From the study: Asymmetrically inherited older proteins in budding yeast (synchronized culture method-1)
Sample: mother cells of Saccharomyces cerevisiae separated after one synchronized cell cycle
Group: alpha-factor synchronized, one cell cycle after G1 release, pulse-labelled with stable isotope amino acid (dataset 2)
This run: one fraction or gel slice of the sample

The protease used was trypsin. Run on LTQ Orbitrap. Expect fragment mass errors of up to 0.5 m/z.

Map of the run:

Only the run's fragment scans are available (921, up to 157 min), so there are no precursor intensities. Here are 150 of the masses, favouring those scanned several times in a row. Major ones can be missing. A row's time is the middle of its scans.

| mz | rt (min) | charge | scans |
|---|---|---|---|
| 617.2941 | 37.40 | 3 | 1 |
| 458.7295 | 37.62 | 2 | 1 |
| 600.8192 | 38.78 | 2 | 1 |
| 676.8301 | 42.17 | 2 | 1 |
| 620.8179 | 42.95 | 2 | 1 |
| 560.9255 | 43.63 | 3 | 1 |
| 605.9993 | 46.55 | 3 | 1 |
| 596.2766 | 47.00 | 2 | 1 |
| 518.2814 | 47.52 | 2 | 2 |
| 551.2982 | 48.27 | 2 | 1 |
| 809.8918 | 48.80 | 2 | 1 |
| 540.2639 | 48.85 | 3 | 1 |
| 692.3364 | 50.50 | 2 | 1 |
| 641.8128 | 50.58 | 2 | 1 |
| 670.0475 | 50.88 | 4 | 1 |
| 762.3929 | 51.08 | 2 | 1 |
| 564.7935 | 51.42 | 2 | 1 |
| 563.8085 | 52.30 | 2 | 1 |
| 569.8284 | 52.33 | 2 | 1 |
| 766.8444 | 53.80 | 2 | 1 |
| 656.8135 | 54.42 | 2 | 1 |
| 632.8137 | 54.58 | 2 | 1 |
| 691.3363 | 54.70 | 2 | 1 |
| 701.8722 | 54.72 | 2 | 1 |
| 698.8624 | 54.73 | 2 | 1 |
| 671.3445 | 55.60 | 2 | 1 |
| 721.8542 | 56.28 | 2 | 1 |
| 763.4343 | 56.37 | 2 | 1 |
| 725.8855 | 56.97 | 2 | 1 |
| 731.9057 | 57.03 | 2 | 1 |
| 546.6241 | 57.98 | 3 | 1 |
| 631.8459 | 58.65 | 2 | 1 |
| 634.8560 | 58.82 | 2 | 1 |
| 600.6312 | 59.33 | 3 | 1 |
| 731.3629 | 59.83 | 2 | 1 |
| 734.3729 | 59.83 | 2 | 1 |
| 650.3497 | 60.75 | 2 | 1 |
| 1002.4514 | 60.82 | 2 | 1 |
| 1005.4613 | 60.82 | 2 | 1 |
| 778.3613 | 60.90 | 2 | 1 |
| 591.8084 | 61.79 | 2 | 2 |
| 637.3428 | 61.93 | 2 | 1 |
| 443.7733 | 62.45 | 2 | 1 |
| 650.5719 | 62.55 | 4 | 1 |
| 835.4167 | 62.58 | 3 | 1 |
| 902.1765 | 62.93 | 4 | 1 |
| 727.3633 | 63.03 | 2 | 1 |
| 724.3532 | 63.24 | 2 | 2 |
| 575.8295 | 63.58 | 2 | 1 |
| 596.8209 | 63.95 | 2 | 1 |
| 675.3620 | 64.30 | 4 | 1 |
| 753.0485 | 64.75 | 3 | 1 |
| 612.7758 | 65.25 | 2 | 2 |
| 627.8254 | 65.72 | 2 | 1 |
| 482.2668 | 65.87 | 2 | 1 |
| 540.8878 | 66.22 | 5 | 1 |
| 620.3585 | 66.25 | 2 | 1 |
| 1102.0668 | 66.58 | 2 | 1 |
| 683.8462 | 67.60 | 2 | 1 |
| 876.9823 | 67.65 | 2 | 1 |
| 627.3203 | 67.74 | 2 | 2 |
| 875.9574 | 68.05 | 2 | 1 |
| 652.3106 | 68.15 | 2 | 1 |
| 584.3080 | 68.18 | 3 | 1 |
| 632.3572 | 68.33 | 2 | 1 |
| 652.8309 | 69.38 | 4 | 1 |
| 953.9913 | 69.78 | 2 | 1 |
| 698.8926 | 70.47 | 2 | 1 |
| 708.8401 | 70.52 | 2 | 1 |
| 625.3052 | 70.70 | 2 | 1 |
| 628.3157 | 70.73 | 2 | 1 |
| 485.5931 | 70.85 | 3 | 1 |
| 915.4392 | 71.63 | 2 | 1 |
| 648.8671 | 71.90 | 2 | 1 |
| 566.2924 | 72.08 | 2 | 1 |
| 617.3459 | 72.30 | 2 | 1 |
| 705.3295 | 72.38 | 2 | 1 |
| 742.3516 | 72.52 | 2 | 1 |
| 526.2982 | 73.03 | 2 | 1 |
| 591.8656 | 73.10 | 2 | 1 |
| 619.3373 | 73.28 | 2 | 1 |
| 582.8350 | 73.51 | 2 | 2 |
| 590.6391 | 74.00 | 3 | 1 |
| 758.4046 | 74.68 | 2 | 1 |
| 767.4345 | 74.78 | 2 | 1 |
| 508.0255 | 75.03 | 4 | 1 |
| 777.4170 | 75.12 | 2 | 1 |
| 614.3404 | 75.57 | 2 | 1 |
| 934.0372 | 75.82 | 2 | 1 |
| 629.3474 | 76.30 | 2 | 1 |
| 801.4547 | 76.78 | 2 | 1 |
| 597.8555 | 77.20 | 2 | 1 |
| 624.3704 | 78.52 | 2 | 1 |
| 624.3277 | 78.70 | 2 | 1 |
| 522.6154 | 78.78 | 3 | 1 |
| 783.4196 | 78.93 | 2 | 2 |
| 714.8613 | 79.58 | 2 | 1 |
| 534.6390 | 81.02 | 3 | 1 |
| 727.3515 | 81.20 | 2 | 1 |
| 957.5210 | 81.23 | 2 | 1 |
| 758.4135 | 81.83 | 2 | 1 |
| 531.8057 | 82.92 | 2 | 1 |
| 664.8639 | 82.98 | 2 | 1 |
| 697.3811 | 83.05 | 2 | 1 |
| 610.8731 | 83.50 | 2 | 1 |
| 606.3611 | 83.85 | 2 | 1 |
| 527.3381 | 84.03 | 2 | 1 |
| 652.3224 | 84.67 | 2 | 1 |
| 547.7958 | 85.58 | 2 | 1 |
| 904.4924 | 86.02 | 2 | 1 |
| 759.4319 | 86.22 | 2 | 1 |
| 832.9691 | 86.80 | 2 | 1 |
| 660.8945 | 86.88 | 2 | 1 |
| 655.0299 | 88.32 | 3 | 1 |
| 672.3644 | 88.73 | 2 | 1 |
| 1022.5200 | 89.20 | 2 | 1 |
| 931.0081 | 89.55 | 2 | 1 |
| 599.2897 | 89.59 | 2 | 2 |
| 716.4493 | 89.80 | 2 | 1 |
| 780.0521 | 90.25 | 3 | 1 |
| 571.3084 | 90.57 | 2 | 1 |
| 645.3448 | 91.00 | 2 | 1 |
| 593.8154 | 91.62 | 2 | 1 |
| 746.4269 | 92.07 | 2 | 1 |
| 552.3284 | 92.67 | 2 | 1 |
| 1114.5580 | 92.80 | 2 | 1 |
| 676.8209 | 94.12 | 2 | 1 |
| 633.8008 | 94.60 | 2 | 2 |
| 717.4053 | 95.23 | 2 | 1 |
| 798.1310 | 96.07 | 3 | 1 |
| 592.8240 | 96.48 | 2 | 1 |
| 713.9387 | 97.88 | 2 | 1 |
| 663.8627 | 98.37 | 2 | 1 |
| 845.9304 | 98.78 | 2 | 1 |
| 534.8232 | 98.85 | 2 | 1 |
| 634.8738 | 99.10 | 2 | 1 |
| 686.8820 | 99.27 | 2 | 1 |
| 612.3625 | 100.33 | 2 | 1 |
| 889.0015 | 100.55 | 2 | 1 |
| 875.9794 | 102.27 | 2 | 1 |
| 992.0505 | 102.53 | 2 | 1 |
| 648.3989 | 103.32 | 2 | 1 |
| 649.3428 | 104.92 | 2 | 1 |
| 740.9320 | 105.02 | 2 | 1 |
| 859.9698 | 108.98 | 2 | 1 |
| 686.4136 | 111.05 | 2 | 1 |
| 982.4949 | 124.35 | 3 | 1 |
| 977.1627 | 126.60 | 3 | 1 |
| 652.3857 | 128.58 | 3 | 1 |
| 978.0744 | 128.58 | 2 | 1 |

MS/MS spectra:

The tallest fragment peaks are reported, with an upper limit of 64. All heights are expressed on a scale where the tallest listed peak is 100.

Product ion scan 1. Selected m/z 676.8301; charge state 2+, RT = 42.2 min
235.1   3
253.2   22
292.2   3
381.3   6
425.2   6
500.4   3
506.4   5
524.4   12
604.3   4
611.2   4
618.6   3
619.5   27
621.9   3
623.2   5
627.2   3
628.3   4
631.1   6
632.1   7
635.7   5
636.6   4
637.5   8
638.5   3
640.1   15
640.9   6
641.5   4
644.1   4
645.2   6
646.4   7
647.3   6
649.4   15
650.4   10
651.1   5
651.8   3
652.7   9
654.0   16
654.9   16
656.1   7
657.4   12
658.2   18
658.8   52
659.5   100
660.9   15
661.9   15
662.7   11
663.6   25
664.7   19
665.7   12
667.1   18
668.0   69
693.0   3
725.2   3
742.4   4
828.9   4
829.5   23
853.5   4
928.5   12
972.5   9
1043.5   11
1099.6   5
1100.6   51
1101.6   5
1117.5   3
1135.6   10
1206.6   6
Fragment matches:
500.4  y4
628.3  y5 +Q
742.4  y6 +N
829.5  y7 +S
928.5  y8 +V
1043.5  y9 +D
1100.6  y10 +G
619.5  y11^2 +H
253.2  b2 +DH
425.2  b4 +GD
524.4  b5 +V
611.2  b6 +S
725.2  b7 +N
853.5  b8 +Q
235.1  b2-H2O
292.2  b3-H2O
506.4  b5-H2O
668.0  prec-H2O^2
Sequence: DHGDVSNQLYAK(+6.02)
P(correct): 0.99

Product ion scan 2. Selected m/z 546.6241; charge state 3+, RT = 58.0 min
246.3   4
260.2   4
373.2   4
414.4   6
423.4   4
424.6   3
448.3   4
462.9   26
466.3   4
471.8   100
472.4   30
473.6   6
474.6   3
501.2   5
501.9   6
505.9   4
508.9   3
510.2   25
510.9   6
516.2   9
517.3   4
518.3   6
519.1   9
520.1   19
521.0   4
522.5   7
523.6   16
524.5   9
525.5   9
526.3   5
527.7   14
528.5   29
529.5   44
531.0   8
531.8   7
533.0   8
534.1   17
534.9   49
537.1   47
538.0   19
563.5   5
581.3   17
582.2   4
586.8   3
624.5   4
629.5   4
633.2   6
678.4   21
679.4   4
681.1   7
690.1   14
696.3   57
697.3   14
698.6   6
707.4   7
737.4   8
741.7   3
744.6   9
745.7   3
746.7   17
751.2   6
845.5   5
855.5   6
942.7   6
Fragment matches:
516.2  y4
629.5  y5 +L
744.6  y6 +D
845.5  y7 +T
423.4  y7^2
942.7  y8 +P
471.8  y8^2
529.5  y9^2 +D
707.4  y13^2
466.3  b5
581.3  b6 +D
696.3  b7 +D
462.9  y8-H2O^2
582.2  b6 13C
697.3  b7 13C
745.7  y6 13C
Sequence: HSVAADDPTDLHIIK(+6.02)
P(correct): 0.99

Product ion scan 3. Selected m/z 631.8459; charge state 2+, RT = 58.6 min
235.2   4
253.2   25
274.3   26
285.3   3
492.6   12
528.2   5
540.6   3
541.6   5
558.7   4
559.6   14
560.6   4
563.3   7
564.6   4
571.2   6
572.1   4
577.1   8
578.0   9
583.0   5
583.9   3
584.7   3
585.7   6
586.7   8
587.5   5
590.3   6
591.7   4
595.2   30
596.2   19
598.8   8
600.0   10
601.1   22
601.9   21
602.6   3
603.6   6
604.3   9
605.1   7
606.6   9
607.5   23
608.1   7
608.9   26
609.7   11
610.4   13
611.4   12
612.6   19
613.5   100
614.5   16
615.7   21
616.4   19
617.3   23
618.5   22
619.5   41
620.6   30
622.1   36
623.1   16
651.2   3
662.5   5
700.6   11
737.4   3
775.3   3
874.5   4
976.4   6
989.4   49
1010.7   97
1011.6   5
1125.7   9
Fragment matches:
274.3  y2 +VR
700.6  y6
1010.7  y9 +PNV
1125.7  y10 +D
253.2  b2 +HD
563.3  b5 +PNV
662.5  b6 +V
874.5  b8 +LV
989.4  b9 +D
235.2  b2-H2O
1011.6  y9 13C
Sequence: HDPNVVLVDVR
P(correct): 0.99

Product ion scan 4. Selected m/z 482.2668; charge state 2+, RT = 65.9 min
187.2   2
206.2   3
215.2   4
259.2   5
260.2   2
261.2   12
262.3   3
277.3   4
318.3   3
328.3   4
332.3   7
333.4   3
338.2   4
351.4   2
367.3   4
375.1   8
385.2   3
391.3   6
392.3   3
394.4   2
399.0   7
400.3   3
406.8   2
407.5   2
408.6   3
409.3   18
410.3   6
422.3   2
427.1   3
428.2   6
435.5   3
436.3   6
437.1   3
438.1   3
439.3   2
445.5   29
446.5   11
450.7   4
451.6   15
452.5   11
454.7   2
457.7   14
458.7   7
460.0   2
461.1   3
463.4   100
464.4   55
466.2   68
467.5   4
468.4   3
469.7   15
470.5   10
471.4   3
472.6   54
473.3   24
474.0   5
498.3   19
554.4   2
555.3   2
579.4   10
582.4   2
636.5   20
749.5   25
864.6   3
Fragment matches:
338.2  y2 +YR
409.3  y3 +A
466.2  y4 +G
579.4  y5 +I
636.5  y6 +G
749.5  y7 +L
864.6  y8 +D
215.2  b2 +VD
328.3  b3 +L
498.3  b5 +GI
391.3  y3-H2O
367.3  b4-H2O
187.2  a2
473.3  prec-H2O^2
410.3  y3 13C
Sequence: VDLGIGAYR
P(correct): 0.99

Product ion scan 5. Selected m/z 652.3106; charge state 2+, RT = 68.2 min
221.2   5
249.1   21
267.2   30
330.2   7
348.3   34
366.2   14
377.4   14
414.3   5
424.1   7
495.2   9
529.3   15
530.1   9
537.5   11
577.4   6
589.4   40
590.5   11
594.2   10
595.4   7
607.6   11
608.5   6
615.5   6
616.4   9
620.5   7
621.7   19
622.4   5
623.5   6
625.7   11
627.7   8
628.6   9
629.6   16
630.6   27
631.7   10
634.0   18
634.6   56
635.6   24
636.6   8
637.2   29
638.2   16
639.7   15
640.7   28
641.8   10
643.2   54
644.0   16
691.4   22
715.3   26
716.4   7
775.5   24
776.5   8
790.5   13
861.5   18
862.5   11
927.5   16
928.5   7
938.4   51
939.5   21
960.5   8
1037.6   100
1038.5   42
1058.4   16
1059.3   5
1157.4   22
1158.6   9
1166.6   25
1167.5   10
Fragment matches:
377.4  y3 +MVK
589.4  y5 +PD
775.5  y6 +W
938.4  y7 +Y
1037.6  y8 +V
1166.6  y9 +E
267.2  b2 +HE
366.2  b3 +V
529.3  b4 +Y
715.3  b5 +W
927.5  b7 +PD
1058.4  b8 +M
1157.4  b9 +V
249.1  b2-H2O
348.3  b3-H2O
643.2  prec-H2O^2
590.5  y5 13C
716.4  b5 13C
776.5  y6 13C
928.5  b7 13C
939.5  y7 13C
1038.5  y8 13C
1059.3  b8 13C
1158.6  b9 13C
1167.5  y9 13C
Sequence: HEVYWPDMVK
P(correct): 0.99

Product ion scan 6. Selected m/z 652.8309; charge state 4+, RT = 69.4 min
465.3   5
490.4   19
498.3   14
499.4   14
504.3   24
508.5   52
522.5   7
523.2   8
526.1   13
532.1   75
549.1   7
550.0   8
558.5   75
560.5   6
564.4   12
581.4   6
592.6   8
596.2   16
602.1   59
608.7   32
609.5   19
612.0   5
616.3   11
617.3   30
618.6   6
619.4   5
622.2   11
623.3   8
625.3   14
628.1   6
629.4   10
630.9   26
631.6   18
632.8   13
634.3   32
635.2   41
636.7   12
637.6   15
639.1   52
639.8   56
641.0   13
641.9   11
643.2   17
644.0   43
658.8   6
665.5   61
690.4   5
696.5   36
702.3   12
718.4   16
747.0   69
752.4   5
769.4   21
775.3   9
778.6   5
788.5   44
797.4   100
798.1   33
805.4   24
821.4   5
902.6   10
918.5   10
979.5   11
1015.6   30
Fragment matches:
504.3  y4
617.3  y5 +L
718.4  y6 +T
805.4  y7 +S
918.5  y8 +L
1015.6  y9 +P
465.3  b8^2
608.7  b11^2 +SEA
665.5  b12^2 +I
747.0  b13^2 +Y
532.1  b14^3 +T
902.6  b16^2 +PL
602.1  b16^3
797.4  b14^2 or y14^2
Sequence: HAVLHDQQSEAIYTPLSTLNNEK
P(correct): 0.99

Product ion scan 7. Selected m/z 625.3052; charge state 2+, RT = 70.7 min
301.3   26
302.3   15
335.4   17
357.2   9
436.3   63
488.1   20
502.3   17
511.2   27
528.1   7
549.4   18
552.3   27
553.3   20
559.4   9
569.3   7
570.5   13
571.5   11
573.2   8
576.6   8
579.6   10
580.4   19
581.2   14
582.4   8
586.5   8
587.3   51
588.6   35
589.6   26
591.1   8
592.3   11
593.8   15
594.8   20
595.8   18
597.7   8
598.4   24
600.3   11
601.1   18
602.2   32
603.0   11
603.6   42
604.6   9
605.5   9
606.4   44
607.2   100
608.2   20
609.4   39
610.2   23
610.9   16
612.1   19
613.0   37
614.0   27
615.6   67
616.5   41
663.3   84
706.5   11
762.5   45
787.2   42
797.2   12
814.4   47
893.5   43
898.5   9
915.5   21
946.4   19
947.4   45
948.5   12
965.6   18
Fragment matches:
436.3  y3 +TC(+57.02)R
663.3  y5 +NI
762.5  y6 +V
893.5  y7 +M
511.2  y8^2 +Q
357.2  b3 +DLQ
488.1  b4 +M
587.3  b5 +V
814.4  b7 +NI
915.5  b8 +T
569.3  b5-H2O
898.5  b8-NH3
Sequence: DLQMVNITC(+57.02)R
P(correct): 0.99

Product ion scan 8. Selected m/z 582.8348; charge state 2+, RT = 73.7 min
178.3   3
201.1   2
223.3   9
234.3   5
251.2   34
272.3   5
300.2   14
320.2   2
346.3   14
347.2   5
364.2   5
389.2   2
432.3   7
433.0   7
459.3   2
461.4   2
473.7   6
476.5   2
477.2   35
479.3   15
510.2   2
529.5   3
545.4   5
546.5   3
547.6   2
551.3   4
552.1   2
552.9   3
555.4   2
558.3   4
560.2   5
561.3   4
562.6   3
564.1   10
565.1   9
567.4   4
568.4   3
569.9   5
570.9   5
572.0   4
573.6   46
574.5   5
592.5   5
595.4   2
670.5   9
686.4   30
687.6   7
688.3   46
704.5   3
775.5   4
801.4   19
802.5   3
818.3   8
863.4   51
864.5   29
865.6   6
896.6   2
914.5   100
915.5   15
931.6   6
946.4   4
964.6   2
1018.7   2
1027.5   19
Fragment matches:
234.3  y2 +SK
686.4  y6
801.4  y7 +D
914.5  y8 +L
1027.5  y9 +L
251.2  b2 +HL
364.2  b3 +L
479.3  b4 +D
592.5  b5 +L
818.3  b7 +PE
931.6  b8 +I
1018.7  b9 +S
459.3  y4-NH3
555.4  y5-H2O
896.6  y8-H2O
346.3  b3-H2O
461.4  b4-H2O
223.3  a2
687.6  y6 13C
802.5  y7 13C
915.5  y8 13C
Sequence: HLLDLPEISK
P(correct): 0.99

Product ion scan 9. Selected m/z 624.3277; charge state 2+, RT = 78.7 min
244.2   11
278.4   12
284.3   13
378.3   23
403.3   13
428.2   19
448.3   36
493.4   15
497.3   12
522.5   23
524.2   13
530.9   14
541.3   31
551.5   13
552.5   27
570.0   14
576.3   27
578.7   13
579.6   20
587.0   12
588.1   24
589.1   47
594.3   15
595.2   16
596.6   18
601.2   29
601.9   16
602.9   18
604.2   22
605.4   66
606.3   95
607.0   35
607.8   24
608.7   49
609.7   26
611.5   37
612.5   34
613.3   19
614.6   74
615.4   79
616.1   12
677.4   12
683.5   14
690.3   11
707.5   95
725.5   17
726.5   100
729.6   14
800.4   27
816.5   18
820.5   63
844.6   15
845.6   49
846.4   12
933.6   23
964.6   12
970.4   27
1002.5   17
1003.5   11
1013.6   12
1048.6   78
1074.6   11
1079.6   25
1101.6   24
Fragment matches:
448.3  y4
576.3  y5 +Q
707.5  y6 +M
820.5  y7 +I
933.6  y8 +L
1048.6  y9 +D
589.1  y10^2 +Q
428.2  b4
541.3  b5 +I
800.4  b7 +MQ
970.4  b9 +GI
1101.6  b10 +M
690.3  y6-NH3
615.4  prec-H2O^2
Sequence: AQDLIMQGIMK
P(correct): 0.99

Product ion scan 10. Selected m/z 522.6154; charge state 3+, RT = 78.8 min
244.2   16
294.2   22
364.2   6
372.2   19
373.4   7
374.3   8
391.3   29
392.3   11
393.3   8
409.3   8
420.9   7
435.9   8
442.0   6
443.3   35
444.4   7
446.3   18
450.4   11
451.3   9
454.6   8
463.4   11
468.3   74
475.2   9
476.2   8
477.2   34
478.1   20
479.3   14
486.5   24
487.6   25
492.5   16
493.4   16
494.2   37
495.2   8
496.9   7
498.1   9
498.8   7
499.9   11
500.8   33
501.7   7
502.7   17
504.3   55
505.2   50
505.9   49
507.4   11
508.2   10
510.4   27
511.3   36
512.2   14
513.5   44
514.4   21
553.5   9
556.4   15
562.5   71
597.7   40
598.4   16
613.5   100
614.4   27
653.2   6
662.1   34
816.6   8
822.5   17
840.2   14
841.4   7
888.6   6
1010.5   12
Fragment matches:
244.2  y2 +PK
372.2  y3 +Q
443.3  y4 +A
556.4  y5 +I
613.5  y6 +G
364.2  b3 +HPE
420.9  b7^2
1010.5  b9 +LG
562.5  b10^2 +I
597.7  b11^2 +A
662.1  b12^2 +Q
468.3  b8-H2O^2
496.9  b9-H2O^2
553.5  b10-H2O^2
477.2  b4 or b8^2
444.4  y4 13C
614.4  y6 13C
Sequence: HPELFESLGIAQPK
P(correct): 0.99

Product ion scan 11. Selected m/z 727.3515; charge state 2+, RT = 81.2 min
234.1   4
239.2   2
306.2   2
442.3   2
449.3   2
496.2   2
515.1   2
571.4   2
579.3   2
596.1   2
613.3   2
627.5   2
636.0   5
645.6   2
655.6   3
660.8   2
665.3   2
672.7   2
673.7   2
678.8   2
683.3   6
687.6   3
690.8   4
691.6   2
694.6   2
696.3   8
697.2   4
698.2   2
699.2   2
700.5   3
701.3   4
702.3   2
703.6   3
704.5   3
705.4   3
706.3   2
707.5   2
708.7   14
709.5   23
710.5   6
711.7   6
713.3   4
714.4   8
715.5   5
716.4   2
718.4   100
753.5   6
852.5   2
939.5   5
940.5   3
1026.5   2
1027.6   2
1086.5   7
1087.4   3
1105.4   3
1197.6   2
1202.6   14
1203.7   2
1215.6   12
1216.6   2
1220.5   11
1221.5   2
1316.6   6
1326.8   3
Fragment matches:
234.1  y2 +SK
496.2  y4 +FD
696.3  y6 +SL
753.5  y7 +G
852.5  y8 +V
939.5  y9 +S
1086.5  y10 +F
1215.6  y11 +E
1316.6  y12 +T
239.2  b2 +HT
701.3  b6
1105.4  b10
1220.5  b11 +D
683.3  b6-H2O
1202.6  b11-H2O
718.4  prec-H2O^2
697.2  y6 13C
702.3  b6 13C
1203.7  b11-H2O 13C
1216.6  y11 13C
1221.5  b11 13C
Sequence: HTEFSVGSLFDSK
P(correct): 0.99

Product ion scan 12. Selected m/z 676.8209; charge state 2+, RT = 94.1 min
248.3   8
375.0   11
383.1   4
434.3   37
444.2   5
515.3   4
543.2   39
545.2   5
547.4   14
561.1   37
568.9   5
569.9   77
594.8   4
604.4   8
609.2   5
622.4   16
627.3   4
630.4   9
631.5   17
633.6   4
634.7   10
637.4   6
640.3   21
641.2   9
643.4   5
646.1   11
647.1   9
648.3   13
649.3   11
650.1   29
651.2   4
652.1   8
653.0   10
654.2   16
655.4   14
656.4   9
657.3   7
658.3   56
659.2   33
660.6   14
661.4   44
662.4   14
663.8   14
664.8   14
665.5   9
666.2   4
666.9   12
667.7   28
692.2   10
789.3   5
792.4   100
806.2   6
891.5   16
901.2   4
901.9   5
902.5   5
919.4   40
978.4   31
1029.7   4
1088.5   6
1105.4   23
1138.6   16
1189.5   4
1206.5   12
Fragment matches:
248.3  y2 +TK
434.3  y3 +W
547.4  y4 +I
661.4  y5 +N
792.4  y6 +M
891.5  y7 +V
978.4  y8 +S
1138.6  y9 +C(+57.02)
569.9  y9^2
375.0  b3 +DVC(+57.02)
692.2  b6 +SVM
806.2  b7 +N
919.4  b8 +I
1105.4  b9 +W
1206.5  b10 +T
643.4  y5-H2O
444.2  b4-H2O
789.3  b7-NH3
902.5  b8-NH3
1088.5  b9-NH3
1189.5  b10-NH3
667.7  prec-H2O^2
662.4  y5 13C
Sequence: DVC(+57.02)SVMNIWTK
P(correct): 0.99

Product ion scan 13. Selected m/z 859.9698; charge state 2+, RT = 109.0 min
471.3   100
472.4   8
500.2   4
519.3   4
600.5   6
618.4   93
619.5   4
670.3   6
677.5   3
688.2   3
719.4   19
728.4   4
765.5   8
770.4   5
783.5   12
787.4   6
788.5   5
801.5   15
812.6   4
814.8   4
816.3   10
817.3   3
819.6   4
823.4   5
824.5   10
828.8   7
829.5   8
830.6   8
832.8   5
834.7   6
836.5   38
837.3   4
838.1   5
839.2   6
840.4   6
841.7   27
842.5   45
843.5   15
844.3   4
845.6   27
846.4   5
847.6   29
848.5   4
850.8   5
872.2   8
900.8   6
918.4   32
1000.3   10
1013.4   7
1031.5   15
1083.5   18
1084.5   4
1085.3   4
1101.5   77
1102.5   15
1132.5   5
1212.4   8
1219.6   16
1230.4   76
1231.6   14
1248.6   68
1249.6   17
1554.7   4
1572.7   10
Fragment matches:
471.3  y4
618.4  y5 +F
719.4  y6 +T
847.6  y7 +Q
918.4  y8 +A
1031.5  y9 +L
1132.5  y10 +T
1219.6  y11 +S
500.2  b5
688.2  b7 +ST
801.5  b8 +L
1000.3  b10 +AQ
1101.5  b11 +T
1248.6  b12 +F
1572.7  b15 +PNL
600.5  y5-H2O
829.5  y7-H2O
1013.4  y9-H2O
670.3  b7-H2O
783.5  b8-H2O
1083.5  b11-H2O
1554.7  b15-H2O
472.4  y4 13C
619.5  y5 13C
848.5  y7 13C
1102.5  b11 13C
1249.6  b12 13C
Sequence: DISAISTLAQTFPNLK
P(correct): 0.99

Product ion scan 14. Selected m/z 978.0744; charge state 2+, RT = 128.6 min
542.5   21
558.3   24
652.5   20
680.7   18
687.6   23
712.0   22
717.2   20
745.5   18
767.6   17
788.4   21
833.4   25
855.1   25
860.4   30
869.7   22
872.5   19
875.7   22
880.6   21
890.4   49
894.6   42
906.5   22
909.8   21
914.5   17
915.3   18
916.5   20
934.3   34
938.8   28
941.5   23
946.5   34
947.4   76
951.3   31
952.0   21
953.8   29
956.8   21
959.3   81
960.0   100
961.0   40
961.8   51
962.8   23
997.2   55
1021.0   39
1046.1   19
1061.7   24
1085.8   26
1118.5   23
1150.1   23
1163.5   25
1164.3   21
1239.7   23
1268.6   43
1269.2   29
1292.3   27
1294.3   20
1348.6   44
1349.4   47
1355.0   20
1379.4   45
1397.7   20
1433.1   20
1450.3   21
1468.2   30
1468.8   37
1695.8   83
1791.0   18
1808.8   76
Fragment matches:
558.3  y5
788.4  y7 +TE
1061.7  y10 +SSV
894.6  b9
1268.6  b13
1397.7  b14 +E
1468.8  b15 +A
1695.8  b17 +NI
1808.8  b18 +I
1791.0  b18-H2O
Sequence: GEALLVVLVSSVTEANIIK
P(correct): 0.90

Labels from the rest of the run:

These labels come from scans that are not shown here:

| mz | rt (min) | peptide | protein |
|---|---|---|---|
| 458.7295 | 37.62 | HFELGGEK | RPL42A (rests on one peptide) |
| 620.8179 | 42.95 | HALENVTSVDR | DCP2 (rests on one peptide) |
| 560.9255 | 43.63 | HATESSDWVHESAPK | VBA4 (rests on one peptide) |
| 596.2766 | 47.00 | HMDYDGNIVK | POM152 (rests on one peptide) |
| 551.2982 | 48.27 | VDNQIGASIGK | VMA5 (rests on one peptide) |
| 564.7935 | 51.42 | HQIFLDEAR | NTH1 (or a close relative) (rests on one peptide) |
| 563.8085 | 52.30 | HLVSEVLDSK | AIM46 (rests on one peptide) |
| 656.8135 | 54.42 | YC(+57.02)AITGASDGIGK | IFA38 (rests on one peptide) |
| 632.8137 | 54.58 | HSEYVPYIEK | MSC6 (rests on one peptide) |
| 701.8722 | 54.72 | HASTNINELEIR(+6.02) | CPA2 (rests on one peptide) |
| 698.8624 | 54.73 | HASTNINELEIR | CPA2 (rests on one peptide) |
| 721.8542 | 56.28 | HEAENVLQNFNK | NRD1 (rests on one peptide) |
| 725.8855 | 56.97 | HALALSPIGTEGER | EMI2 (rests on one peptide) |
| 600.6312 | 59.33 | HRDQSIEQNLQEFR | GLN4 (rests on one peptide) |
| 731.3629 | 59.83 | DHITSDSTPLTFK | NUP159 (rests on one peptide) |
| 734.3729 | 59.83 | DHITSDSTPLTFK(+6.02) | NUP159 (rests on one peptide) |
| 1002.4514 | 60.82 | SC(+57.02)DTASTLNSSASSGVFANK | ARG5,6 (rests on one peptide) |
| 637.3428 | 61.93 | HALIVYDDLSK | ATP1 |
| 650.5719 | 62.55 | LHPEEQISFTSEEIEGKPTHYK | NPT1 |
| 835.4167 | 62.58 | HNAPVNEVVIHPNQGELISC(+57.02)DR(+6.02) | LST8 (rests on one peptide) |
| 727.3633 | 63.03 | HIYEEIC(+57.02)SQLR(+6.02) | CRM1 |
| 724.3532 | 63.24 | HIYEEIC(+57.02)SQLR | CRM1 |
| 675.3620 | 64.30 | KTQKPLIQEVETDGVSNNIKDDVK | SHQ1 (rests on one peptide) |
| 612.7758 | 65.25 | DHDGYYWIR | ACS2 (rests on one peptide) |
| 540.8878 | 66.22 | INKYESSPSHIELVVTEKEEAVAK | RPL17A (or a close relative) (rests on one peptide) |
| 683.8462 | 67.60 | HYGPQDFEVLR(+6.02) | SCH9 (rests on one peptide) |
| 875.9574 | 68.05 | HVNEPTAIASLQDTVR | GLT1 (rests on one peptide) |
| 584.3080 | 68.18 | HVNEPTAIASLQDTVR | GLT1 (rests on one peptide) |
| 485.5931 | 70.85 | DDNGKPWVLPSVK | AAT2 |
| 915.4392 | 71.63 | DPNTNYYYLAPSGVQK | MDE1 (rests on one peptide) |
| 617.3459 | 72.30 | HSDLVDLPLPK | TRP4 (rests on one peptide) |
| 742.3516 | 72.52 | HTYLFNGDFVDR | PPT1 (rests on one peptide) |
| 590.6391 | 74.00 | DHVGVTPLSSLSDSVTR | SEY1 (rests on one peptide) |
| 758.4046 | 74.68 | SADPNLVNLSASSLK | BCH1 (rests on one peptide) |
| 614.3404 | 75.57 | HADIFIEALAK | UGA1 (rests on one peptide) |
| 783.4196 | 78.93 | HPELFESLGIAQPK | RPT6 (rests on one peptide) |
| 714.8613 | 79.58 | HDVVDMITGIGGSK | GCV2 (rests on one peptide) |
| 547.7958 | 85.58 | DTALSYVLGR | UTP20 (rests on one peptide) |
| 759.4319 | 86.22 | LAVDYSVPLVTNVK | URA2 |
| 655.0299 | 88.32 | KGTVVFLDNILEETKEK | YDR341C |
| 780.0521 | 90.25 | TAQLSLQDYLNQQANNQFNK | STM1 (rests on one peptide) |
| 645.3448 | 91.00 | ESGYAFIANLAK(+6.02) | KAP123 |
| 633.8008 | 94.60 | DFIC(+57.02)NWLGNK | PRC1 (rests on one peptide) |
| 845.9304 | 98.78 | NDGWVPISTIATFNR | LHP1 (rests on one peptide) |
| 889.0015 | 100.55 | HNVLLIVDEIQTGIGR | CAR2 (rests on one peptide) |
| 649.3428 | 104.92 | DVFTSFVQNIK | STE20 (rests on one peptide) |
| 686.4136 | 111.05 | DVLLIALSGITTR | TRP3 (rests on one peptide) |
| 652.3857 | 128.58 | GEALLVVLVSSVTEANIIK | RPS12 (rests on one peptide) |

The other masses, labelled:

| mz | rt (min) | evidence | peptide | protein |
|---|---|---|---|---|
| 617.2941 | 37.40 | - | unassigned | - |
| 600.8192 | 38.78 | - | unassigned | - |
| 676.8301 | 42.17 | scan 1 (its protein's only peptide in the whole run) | DHGDVSNQLYAK(+6.02) | VMA2 (rests on one peptide) |
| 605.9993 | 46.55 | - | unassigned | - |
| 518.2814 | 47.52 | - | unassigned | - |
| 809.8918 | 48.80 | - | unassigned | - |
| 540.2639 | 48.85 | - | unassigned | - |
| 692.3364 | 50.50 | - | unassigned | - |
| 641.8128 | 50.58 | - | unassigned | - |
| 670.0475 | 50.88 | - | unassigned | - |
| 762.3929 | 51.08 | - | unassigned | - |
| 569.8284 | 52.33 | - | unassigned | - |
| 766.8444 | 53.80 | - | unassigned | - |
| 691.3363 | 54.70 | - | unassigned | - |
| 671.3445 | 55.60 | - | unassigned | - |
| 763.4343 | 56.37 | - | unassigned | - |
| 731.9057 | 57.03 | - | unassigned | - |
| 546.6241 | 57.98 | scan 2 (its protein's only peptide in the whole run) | HSVAADDPTDLHIIK(+6.02) | RSF2 (rests on one peptide) |
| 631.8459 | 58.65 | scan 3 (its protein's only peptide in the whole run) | HDPNVVLVDVR | RDL1 (rests on one peptide) |
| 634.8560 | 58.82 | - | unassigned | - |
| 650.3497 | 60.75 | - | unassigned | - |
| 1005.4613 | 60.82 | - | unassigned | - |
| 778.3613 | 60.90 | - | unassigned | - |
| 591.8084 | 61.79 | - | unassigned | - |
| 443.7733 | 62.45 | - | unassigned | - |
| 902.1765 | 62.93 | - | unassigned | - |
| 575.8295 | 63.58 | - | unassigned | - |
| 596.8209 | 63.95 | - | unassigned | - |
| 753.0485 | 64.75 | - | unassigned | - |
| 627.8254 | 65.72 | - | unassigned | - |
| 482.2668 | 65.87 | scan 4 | VDLGIGAYR | AAT2 |
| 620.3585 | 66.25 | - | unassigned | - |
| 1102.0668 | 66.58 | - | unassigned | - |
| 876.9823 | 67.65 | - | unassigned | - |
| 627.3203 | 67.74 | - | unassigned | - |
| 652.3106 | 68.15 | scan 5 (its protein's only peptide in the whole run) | HEVYWPDMVK | PDR17 (rests on one peptide) |
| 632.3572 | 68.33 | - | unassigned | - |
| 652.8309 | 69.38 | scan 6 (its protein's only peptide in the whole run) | HAVLHDQQSEAIYTPLSTLNNEK | KGD1 (rests on one peptide) |
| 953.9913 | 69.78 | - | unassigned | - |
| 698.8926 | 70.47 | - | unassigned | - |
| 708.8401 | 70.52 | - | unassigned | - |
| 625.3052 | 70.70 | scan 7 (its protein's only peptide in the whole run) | DLQMVNITC(+57.02)R | PHB2 (rests on one peptide) |
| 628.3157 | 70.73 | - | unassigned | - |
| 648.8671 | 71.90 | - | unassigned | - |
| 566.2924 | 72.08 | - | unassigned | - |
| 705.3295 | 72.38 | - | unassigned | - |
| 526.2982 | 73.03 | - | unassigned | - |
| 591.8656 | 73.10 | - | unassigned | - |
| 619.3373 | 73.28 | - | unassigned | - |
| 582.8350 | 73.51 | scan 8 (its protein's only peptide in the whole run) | HLLDLPEISK | PBA1 (rests on one peptide) |
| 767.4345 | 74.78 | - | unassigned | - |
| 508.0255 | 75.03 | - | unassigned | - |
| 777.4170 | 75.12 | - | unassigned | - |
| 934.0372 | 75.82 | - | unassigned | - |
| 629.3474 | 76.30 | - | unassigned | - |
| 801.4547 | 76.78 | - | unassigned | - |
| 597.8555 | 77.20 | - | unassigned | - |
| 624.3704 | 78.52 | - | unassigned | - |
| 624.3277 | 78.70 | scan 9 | AQDLIMQGIMK | NPT1 |
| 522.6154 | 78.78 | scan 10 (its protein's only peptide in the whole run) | HPELFESLGIAQPK | RPT6 (rests on one peptide) |
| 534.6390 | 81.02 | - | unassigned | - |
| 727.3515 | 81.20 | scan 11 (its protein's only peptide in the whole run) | HTEFSVGSLFDSK | OSW7 (rests on one peptide) |
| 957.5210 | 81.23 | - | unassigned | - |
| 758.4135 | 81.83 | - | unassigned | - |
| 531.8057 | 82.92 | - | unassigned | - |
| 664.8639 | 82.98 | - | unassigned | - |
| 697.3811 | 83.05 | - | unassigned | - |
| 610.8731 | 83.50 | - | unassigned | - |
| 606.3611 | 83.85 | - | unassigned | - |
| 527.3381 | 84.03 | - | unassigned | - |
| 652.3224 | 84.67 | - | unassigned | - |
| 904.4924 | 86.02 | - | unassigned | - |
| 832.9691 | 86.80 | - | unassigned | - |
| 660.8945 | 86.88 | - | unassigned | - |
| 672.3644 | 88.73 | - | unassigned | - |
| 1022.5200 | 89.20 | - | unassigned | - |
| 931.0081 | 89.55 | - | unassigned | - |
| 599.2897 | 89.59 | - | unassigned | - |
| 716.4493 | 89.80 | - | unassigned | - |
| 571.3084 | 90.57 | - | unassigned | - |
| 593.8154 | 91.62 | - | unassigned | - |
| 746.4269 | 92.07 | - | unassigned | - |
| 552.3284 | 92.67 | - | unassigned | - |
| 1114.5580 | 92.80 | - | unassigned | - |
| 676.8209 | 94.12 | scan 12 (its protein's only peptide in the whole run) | DVC(+57.02)SVMNIWTK | AAP1 (rests on one peptide) |
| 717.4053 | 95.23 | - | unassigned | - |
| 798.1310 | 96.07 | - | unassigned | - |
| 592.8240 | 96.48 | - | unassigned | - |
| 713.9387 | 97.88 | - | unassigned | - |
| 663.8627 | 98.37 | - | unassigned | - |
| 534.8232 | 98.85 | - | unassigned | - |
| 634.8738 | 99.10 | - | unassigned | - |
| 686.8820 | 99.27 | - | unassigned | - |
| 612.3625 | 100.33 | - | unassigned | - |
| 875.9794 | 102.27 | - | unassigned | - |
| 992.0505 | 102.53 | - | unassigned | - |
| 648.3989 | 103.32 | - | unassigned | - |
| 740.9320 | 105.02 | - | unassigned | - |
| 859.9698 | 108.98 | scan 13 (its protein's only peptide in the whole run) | DISAISTLAQTFPNLK | MEX67 (rests on one peptide) |
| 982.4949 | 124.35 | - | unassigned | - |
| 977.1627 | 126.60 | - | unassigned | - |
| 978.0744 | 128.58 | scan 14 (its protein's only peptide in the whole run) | GEALLVVLVSSVTEANIIK | RPS12 (rests on one peptide) |

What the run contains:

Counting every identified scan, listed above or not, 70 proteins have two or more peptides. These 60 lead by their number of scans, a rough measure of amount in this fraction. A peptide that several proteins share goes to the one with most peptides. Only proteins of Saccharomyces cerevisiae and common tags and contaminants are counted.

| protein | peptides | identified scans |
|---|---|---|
| Heat shock protein SSA1 (SSA1, P10591) | 4 | 19 |
| Phosphoglycerate kinase (PGK1, P00560) | 2 | 11 |
| Elongation factor 2 (EFT1, P32324) | 5 | 8 |
| Glucose-6-phosphate 1-dehydrogenase (ZWF1, P11412) | 5 | 7 |
| Pyruvate decarboxylase isozyme 1 (PDC1, P06169) | 3 | 7 |
| 3-isopropylmalate dehydratase (LEU1, P07264) | 3 | 6 |
| ATP-dependent molecular chaperone HSC82 (HSC82, P15108) (or a close relative) | 3 | 6 |
| ATP-dependent 6-phosphofructokinase subunit alpha (PFK1, P16861) | 4 | 5 |
| Ketol-acid reductoisomerase, mitochondrial (ILV5, P06168) | 4 | 5 |
| Elongation factor 1-alpha (TEF1, P02994) | 3 | 5 |
| Tryptophan synthase (TRP5, P00931) | 3 | 5 |
| Large ribosomal subunit protein uL14A (RPL23A, P0CX41) | 2 | 5 |
| Importin subunit beta-4 (KAP123, P40069) | 4 | 4 |
| ATP synthase subunit alpha, mitochondrial (ATP1, P07251) | 3 | 4 |
| Aspartate aminotransferase, cytoplasmic (AAT2, P23542) | 3 | 4 |
| Exportin-1 (CRM1, P30822) | 2 | 4 |
| Ribosome-associated molecular chaperone SSB1 (SSB1, P11484) (or a close relative) | 2 | 4 |
| Acetyl-CoA carboxylase (ACC1, Q00955) | 3 | 3 |
| Fatty acid synthase subunit alpha (FAS2, P19097) | 3 | 3 |
| Arginine--tRNA ligase, cytoplasmic (YDR341C, Q05506) | 3 | 3 |
| ATP-dependent RNA helicase eIF4A (TIF1, P10081) | 3 | 3 |
| Pyruvate kinase 1 (CDC19, P00549) | 3 | 3 |
| Non-selective voltage-gated ion channel 1 (POR1, P04840) | 3 | 3 |
| Alcohol dehydrogenase 1 (ADH1, P00330) | 3 | 3 |
| ATP-dependent RNA helicase DED1 (DED1, P06634) | 3 | 3 |
| Nicotinate phosphoribosyltransferase (NPT1, P39683) | 3 | 3 |
| Adenosylhomocysteinase (SAH1, P39954) | 3 | 3 |
| Glyceraldehyde-3-phosphate dehydrogenase 3 (TDH3, P00359) (or a close relative) | 3 | 3 |
| Multifunctional protein URA2 (URA2, P07259) | 3 | 3 |
| Import motor subunit, mitochondrial (SSC1, P0CS90) | 3 | 3 |
| Eukaryotic peptide chain release factor GTP-binding subunit (SUP35, P05453) | 2 | 3 |
| Phosphatidylinositol-3-phosphatase SAC1 (SAC1, P32368) | 2 | 3 |
| Bifunctional purine biosynthesis protein ADE16 (ADE16, P54113) | 2 | 3 |
| Hexokinase-2 (HXK2, P04807) | 2 | 3 |
| Proliferating cell nuclear antigen (POL30, P15873) | 2 | 3 |
| Valine--tRNA ligase, mitochondrial (VAS1, P07806) | 2 | 3 |
| Vacuolar transporter chaperone complex subunit 2 (VTC2, P43585) | 2 | 3 |
| DNA-directed RNA polymerase I subunit RPA190 (RPA190, P10964) | 2 | 2 |
| ATP synthase subunit 5, mitochondrial (ATP5, P09457) | 2 | 2 |
| Endoplasmic reticulum chaperone BiP (KAR2, P16474) | 2 | 2 |
| Saccharopepsin (PEP4, P07267) | 2 | 2 |
| Midasin (MDN1, Q12019) | 2 | 2 |
| S-adenosylmethionine synthase 2 (SAM2, P19358) (or a close relative) | 2 | 2 |
| Nucleoporin NUP60 (NUP60, P39705) | 2 | 2 |
| Proteasome subunit alpha type-1 (SCL1, P21243) | 2 | 2 |
| Histidine--tRNA ligase, mitochondrial (HTS1, P07263) | 2 | 2 |
| Chorismate synthase ARO2 (ARO2, P28777) | 2 | 2 |
| Transcriptional regulatory protein DOT6 (DOT6, P40059) | 2 | 2 |
| ATP-dependent 6-phosphofructokinase subunit beta (PFK2, P16862) | 2 | 2 |
| Farnesyl pyrophosphate synthase (ERG20, P08524) | 2 | 2 |
| Glutathione synthetase GSH2 (GSH2, Q08220) | 2 | 2 |
| V-type proton ATPase subunit a, vacuolar isoform (VPH1, P32563) | 2 | 2 |
| Homocitrate synthase, cytosolic isozyme (LYS20, P48570) (or a close relative) | 2 | 2 |
| Heat shock protein 104 (HSP104, P31539) | 2 | 2 |
| Thioredoxin reductase 1 (TRR1, P29509) | 2 | 2 |
| Adenosine kinase (ADO1, P47143) | 2 | 2 |
| Enolase 2 (ENO2, P00925) (or a close relative) | 2 | 2 |
| Dihydroxy-acid dehydratase, mitochondrial (ILV3, P39522) | 2 | 2 |
| Large ribosomal subunit protein uL11A (RPL12A, P0CX53) | 2 | 2 |
| Mannose-1-phosphate guanyltransferase (PSA1, P41940) | 2 | 2 |